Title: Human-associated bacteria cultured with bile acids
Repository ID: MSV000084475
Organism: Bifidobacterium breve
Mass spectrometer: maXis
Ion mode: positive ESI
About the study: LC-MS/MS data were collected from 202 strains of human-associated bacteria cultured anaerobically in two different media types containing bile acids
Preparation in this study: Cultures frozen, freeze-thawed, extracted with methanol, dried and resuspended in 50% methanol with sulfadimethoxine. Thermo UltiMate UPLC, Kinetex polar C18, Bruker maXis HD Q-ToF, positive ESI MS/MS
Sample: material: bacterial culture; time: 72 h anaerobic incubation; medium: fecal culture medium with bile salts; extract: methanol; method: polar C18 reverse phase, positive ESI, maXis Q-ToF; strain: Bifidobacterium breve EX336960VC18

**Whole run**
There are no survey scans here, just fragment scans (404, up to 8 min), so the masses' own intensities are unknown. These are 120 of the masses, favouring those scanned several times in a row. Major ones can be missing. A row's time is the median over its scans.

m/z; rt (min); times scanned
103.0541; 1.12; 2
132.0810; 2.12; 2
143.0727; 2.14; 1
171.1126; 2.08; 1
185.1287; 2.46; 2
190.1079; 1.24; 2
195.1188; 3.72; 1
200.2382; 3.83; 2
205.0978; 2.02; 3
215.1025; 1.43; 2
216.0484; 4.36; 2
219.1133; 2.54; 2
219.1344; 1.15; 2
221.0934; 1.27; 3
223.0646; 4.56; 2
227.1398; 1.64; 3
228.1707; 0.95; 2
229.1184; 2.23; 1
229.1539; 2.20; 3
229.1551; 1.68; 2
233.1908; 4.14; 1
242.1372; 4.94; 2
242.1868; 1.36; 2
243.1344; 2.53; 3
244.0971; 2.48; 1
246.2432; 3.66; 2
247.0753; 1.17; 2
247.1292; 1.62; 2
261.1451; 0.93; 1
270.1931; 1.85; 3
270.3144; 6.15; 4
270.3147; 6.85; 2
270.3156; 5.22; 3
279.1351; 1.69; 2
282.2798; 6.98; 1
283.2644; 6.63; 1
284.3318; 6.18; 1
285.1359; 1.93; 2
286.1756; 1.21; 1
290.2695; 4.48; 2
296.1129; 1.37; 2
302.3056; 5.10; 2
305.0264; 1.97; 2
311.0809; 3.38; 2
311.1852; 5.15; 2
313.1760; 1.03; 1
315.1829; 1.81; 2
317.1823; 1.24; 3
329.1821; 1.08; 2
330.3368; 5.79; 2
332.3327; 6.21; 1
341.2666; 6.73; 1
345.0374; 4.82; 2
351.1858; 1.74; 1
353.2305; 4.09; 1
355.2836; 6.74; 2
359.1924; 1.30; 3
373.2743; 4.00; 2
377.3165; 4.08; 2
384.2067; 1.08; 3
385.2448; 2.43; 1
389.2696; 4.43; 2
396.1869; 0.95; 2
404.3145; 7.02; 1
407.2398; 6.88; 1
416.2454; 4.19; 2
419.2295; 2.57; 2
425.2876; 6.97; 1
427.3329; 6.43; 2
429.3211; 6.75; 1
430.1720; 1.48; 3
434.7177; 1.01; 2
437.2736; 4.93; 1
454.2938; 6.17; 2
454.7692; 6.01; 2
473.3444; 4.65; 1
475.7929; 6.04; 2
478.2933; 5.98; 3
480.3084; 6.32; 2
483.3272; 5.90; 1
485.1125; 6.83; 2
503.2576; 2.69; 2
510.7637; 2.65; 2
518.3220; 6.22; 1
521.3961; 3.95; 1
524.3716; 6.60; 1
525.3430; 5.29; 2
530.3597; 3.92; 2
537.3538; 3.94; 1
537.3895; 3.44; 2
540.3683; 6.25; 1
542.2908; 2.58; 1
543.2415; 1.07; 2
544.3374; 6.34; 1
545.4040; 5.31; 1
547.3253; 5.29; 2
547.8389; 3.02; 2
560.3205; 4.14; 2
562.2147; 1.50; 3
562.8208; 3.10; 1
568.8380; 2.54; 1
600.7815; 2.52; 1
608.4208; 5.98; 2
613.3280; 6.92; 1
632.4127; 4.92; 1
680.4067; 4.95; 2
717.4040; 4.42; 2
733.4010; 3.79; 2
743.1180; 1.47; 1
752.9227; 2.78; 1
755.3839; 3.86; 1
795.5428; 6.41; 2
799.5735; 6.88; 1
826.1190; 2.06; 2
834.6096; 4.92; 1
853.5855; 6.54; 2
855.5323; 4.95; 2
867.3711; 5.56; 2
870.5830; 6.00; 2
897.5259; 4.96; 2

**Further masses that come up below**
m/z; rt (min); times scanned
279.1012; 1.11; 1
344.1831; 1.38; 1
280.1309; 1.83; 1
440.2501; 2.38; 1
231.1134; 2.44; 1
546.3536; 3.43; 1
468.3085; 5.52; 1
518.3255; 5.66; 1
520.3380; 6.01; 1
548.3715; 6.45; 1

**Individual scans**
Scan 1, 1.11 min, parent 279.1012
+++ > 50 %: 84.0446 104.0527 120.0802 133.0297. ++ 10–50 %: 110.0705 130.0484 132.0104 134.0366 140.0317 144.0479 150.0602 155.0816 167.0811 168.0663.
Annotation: Likely gamma-Glutamylmethionine, CSCCC(NC(=O)CCC(N)C(=O)O)C(=O)O or a close isomer (C10H18N2O5S, [M+H]+). Confidence 0.74. Class: Carboxylic acids and derivatives.
Structure candidates for C10H18N2O5S [M+H]+, most likely first:
gamma-Glutamylmethionine, CSCCC(NC(=O)CCC(N)C(=O)O)C(=O)O: 0.45
Met-Glu, CSCCC(N)C(=O)NC(CCC(=O)O)C(=O)O: 0.04
not listed: 0.51

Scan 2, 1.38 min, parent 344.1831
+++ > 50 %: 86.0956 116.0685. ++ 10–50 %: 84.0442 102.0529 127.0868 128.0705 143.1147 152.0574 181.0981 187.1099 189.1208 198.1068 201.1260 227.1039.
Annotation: Tentatively Glu-Val-Pro, CC(C)C(NC(=O)C(N)CCC(=O)O)C(=O)N1CCCC1C(=O)O or a related isomer (C15H25N3O6, [M+H]+). A better scan would help confirm this. Confidence 0.61.

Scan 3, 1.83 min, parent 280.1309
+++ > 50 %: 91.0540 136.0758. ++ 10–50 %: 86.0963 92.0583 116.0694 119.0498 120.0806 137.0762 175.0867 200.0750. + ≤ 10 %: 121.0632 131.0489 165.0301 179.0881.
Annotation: Tentatively asparaginyl-phenylalanine, NC(=O)CC(N)C(=O)NC(Cc1ccccc1)C(=O)O or a related isomer (C13H17N3O4, [M+H]+). A better scan would help confirm this. Confidence 0.59.
Structure candidates for C13H17N3O4 [M+H]+, most likely first:
asparaginyl-phenylalanine, NC(=O)CC(N)C(=O)NC(Cc1ccccc1)C(=O)O: 0.28
NC(=O)C(Cc1ccccc1)NC(=O)C(N)CC(=O)O: 0.08
not listed: 0.64

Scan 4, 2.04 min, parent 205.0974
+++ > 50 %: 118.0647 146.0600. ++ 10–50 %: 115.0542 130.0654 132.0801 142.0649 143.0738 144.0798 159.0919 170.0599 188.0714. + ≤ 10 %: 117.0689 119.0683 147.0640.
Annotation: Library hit: Tryptophan; C11H12N2O2; [M+H]+; NC(Cc1c[nH]c2ccccc12)C(=O)O. No standard was run, so an isomer is possible.

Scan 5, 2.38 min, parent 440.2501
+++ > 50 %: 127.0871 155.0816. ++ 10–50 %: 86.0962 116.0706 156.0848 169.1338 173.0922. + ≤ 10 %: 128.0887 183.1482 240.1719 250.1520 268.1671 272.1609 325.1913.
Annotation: Tentatively CC(C)CC(NC(=O)C1CCCN1C(=O)CN)C(=O)NCC(=O)N1CCCC1C(=O)O or a related isomer (C20H33N5O6, [M+H]+). Confidence 0.51.
Structure candidates for C20H33N5O6 [M+H]+, most likely first:
CC(C)CC(NC(=O)C1CCCN1C(=O)CN)C(=O)NCC(=O)N1CCCC1C(=O)O: 0.39
CCC(C)C(NC(=O)C1CCCN1C(=O)CN)C(=O)NCC(=O)N1CCCC1C(=O)O: 0.15
not listed: 0.46

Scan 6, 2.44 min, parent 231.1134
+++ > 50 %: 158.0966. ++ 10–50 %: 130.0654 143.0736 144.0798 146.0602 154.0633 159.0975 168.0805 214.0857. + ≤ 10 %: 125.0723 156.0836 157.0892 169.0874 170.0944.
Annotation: C13H14N2O2, seen as [M+H]+. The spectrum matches Tetrahydroharman-3-carboxylic acid, CC1NC(C(=O)O)Cc2c1[nH]c1ccccc21 (MSI level 2). No standard was run, so an isomer is possible.

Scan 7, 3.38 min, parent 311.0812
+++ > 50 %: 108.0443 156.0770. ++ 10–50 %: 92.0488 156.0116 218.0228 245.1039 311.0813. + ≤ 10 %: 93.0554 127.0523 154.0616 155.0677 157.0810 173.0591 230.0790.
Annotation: Sulfadimethoxine, C12H14N4O4S, [M+H]+, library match (level 2). SMILES COc1cc(NS(=O)(=O)c2ccc(N)cc2)nc(OC)n1 Alternative with the same formula: Sulfadoxine (COc1ncnc(NS(=O)(=O)c2ccc(N)cc2)c1OC).

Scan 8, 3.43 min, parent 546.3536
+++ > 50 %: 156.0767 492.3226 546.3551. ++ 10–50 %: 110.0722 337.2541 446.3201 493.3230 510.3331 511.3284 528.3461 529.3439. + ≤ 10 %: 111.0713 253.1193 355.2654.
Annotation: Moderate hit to His-CA, CC(CCC(=O)NC(Cc1c[nH]cn1)C(=O)O)C1CCC2C3C(O)CC4CC(O)CCC4(C)C3CC(O)C12C; C30H47N3O6 as [M+H]+. The formula is firmer than the structure.

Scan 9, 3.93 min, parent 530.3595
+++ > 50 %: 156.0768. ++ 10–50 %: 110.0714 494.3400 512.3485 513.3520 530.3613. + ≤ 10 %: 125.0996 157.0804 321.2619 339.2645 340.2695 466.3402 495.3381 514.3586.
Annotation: Level 2: His-DCA | C30H47N3O5 | [M+H]+ | O=C(CCC(C)C1CCC2C3CCC4CC(O)CCC4(C)C3CC(O)C12C)NC(Cc1c[nH]cn1)C(=O)O Alternative with the same formula: His-HDCA (CC(CCC(=O)NC(Cc1c[nH]cn1)C(=O)O)C1CCC2C3CC(O)C4CC(O)CCC4(C)C3CCC12C).

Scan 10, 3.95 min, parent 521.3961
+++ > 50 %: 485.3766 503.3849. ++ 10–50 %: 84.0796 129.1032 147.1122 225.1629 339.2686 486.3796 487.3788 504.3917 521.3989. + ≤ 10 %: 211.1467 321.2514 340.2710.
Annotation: Lys-DCA, CC(CCC(=O)NC(CCCCN)C(=O)O)C1CCC2C3CCC4CC(O)CCC4(C)C3CC(O)C12C or a close isomer (C30H52N2O5, [M+H]+). Confidence 0.91.
Structure candidates for C30H52N2O5 [M+H]+, most likely first:
Lys-DCA, CC(CCC(=O)NC(CCCCN)C(=O)O)C1CCC2C3CCC4CC(O)CCC4(C)C3CC(O)C12C: 0.14
CC(CCC(=O)NCCCCC(N)C(=O)O)C1CCC2C3CCC4CC(O)CCC4(C)C3CC(O)C12C: 0.03
not listed: 0.83

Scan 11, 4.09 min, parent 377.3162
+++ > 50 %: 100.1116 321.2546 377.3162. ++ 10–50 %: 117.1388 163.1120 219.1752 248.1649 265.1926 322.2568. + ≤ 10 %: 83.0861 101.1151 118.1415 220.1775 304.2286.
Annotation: Neutral losses: C4H8 to 321.2546. Likely CC(C)(C)c1cc(CCC(=O)NCCCCCCN)cc(C(C)(C)C)c1O (C23H40N2O2, [M+H]+). Confidence 0.79.
Structure candidates for C23H40N2O2 [M+H]+, most likely first:
CC(C)(C)c1cc(CCC(=O)NCCCCCCN)cc(C(C)(C)C)c1O: 0.79
not listed: 0.21

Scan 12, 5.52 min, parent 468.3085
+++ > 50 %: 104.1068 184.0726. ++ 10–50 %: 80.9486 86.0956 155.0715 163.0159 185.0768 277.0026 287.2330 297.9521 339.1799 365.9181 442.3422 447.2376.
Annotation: lysophosphatidylcholine; LPC 14:0; C22H46NO7P; [M+H]+.

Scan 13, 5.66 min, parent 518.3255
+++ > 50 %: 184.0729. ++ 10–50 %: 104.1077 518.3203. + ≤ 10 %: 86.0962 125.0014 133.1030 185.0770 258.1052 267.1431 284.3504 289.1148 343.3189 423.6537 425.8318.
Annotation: Fragments are those of a lysophosphatidylcholine. Mass fits LPC 18:3, C26H48NO7P, as [M+H]+.

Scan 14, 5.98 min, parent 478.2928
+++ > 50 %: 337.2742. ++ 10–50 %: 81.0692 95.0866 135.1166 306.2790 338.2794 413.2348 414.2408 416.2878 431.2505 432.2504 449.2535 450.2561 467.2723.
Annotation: Lipid: LPE 18:2 (C23H44NO7P, [M+H]+).

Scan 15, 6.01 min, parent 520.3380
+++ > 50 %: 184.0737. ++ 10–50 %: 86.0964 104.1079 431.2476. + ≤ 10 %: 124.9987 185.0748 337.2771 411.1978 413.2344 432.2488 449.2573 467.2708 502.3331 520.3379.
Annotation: Lipid: LPC 18:2 (C26H50NO7P, [M+H]+).

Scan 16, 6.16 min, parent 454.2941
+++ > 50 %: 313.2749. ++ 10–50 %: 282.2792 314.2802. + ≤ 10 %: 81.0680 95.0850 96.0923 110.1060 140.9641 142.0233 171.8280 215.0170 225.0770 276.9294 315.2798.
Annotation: lysophosphatidylethanolamine; LPE 16:0; C21H44NO7P; [M+H]+.

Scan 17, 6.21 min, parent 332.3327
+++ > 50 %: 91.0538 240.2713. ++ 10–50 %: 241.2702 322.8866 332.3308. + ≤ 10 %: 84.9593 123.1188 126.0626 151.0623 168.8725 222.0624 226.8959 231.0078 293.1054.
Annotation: Tentatively Benzyl-dimethyl-tetradecylammonium, CCCCCCCCCCCCCC[N+](C)(C)Cc1ccccc1 or a related isomer (C23H42N, [M]+). Confidence 0.52. Class: Benzene and substituted derivatives. A better scan would help confirm this.

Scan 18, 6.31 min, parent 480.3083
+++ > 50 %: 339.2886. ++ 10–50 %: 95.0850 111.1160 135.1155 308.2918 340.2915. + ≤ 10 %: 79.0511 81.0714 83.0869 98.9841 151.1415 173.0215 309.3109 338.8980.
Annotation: lysophosphatidylethanolamine; LPE 18:1; C23H46NO7P; [M+H]+. The chain is known only by its carbons and double bonds.

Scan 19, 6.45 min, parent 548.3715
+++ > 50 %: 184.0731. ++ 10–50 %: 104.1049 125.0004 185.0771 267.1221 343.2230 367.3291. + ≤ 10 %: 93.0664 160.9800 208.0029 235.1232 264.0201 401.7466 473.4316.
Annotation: A weak lead: LPC 20:2, C28H54NO7P, [M+H]+. Confidence 0.64.

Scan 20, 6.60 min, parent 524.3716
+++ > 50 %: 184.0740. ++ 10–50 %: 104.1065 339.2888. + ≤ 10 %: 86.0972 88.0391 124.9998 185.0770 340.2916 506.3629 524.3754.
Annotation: lysophosphatidylcholine; LPC 18:0; C26H54NO7P; [M+H]+. The spectrum gives chain length, not branching or attachment site.

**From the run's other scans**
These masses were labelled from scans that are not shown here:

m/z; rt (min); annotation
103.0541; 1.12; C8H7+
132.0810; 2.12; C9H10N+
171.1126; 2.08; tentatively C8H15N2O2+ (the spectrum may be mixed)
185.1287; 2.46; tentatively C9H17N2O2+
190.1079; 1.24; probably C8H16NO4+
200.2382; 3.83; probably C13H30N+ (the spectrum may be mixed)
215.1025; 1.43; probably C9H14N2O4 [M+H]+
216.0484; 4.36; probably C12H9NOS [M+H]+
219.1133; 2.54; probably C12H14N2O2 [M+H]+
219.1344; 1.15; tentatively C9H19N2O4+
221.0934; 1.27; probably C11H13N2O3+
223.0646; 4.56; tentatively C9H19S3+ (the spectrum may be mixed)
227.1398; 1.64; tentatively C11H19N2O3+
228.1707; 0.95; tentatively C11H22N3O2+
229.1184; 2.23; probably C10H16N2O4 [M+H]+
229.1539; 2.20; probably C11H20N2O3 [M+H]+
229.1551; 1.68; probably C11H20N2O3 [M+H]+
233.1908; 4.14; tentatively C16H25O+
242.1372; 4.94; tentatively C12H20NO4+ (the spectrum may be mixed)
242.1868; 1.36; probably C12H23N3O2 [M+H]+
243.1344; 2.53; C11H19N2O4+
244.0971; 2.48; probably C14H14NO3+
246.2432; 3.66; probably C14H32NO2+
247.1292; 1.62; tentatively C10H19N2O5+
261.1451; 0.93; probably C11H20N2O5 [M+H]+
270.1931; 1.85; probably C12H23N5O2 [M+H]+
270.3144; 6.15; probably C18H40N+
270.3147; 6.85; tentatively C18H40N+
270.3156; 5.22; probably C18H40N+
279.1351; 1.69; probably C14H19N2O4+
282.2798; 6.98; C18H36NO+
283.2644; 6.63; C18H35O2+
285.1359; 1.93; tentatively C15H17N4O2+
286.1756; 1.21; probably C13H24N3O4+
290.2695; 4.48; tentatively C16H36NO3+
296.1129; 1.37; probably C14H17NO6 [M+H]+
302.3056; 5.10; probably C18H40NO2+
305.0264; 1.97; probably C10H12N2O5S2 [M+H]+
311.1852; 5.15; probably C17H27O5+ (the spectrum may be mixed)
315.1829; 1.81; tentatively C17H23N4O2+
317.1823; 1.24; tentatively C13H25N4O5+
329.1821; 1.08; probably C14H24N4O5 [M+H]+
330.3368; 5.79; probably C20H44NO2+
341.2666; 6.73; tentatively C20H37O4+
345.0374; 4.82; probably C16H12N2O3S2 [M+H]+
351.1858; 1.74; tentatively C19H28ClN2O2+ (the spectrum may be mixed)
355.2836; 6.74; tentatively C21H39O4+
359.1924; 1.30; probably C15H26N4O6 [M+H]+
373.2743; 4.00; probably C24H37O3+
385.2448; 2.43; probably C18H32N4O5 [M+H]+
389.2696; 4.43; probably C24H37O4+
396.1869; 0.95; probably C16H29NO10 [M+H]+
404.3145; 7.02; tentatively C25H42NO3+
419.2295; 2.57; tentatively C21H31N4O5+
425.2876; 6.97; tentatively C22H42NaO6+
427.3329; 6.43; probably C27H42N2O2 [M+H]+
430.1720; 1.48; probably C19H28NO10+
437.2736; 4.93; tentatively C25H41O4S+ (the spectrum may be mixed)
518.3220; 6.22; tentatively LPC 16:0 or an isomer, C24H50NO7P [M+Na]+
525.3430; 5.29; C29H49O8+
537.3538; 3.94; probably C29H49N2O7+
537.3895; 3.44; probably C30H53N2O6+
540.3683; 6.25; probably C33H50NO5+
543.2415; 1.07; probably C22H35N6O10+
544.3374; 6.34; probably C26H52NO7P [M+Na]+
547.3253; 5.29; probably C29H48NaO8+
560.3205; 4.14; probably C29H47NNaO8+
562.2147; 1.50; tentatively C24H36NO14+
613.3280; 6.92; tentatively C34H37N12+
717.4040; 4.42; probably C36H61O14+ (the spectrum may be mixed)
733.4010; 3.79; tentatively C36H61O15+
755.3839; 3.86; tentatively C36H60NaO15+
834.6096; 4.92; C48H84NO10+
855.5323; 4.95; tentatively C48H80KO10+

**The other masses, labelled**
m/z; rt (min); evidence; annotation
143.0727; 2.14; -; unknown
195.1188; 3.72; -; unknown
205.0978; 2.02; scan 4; putatively Tryptophan, C11H12N2O2 [M+H]+
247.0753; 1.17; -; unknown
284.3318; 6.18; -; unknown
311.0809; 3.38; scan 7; putatively Sulfadimethoxine or an isomer, C12H14N4O4S [M+H]+, often an added standard
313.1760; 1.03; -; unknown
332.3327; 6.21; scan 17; tentatively Benzyl-dimethyl-tetradecylammonium or an isomer, C23H42N [M]+, usually a lab contaminant
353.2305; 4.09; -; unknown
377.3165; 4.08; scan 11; likely CC(C)(C)c1cc(CCC(=O)NCCCCCCN)cc(C(C)(C)C)c1O, C23H40N2O2 [M+H]+, usually a lab contaminant
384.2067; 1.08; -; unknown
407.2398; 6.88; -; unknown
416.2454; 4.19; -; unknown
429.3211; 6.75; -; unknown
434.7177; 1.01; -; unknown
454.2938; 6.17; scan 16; LPE 16:0, C21H44NO7P [M+H]+
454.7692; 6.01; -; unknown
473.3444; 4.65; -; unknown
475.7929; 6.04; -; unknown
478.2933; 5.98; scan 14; LPE 18:2, C23H44NO7P [M+H]+
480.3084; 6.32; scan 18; LPE 18:1, C23H46NO7P [M+H]+
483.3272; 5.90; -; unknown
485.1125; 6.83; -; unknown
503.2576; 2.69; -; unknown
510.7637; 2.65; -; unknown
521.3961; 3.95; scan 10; Lys-DCA or an isomer, C30H52N2O5 [M+H]+
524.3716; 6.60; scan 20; LPC 18:0, C26H54NO7P [M+H]+
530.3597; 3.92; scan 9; putatively His-DCA or an isomer, C30H47N3O5 [M+H]+
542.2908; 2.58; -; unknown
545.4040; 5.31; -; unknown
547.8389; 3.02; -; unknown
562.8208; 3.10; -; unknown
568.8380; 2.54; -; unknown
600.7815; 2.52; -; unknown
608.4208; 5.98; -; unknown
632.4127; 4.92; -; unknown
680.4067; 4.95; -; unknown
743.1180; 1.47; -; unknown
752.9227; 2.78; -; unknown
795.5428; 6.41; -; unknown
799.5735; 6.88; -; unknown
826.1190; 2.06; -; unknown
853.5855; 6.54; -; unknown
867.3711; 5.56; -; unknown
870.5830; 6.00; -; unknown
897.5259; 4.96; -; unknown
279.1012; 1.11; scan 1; likely gamma-Glutamylmethionine or an isomer, C10H18N2O5S [M+H]+
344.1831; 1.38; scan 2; tentatively Glu-Val-Pro or an isomer, C15H25N3O6 [M+H]+
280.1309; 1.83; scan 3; tentatively asparaginyl-phenylalanine or an isomer, C13H17N3O4 [M+H]+
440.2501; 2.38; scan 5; tentatively CC(C)CC(NC(=O)C1CCCN1C(=O)CN)C(=O)NCC(=O)N1CCCC1C(=O)O or an isomer, C20H33N5O6 [M+H]+
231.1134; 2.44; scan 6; putatively Tetrahydroharman-3-carboxylic acid, C13H14N2O2 [M+H]+
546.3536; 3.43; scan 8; tentatively His-CA or an isomer, C30H47N3O6 [M+H]+
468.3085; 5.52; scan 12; LPC 14:0, C22H46NO7P [M+H]+
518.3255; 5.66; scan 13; LPC 18:3, C26H48NO7P [M+H]+
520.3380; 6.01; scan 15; LPC 18:2, C26H50NO7P [M+H]+
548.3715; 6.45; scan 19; tentatively LPC 20:2, C28H54NO7P [M+H]+

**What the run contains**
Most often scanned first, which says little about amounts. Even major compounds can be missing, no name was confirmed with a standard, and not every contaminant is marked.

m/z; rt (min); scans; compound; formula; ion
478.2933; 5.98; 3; LPE 18:2; C23H44NO7P; [M+H]+
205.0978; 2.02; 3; putatively Tryptophan; C11H12N2O2; [M+H]+
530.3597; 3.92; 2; putatively His-DCA or an isomer; C30H47N3O5; [M+H]+
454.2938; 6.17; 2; LPE 16:0; C21H44NO7P; [M+H]+
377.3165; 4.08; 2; likely CC(C)(C)c1cc(CCC(=O)NCCCCCCN)cc(C(C)(C)C)c1O, usually a lab contaminant; C23H40N2O2; [M+H]+
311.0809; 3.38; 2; putatively Sulfadimethoxine or an isomer, often an added standard; C12H14N4O4S; [M+H]+
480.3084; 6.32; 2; LPE 18:1; C23H46NO7P; [M+H]+
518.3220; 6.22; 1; tentatively LPC 16:0 or an isomer; C24H50NO7P; [M+Na]+
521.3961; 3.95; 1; Lys-DCA or an isomer; C30H52N2O5; [M+H]+
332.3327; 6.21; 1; tentatively Benzyl-dimethyl-tetradecylammonium or an isomer, usually a lab contaminant; C23H42N; [M]+
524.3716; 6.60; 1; LPC 18:0; C26H54NO7P; [M+H]+
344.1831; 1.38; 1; tentatively Glu-Val-Pro or an isomer; C15H25N3O6; [M+H]+
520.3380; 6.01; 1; LPC 18:2; C26H50NO7P; [M+H]+
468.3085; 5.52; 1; LPC 14:0; C22H46NO7P; [M+H]+
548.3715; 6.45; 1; tentatively LPC 20:2; C28H54NO7P; [M+H]+
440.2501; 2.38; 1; tentatively CC(C)CC(NC(=O)C1CCCN1C(=O)CN)C(=O)NCC(=O)N1CCCC1C(=O)O or an isomer; C20H33N5O6; [M+H]+
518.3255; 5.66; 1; LPC 18:3; C26H48NO7P; [M+H]+
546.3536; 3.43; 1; tentatively His-CA or an isomer; C30H47N3O6; [M+H]+
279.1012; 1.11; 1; likely gamma-Glutamylmethionine or an isomer; C10H18N2O5S; [M+H]+
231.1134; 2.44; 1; putatively Tetrahydroharman-3-carboxylic acid; C13H14N2O2; [M+H]+
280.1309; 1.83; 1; tentatively asparaginyl-phenylalanine or an isomer; C13H17N3O4; [M+H]+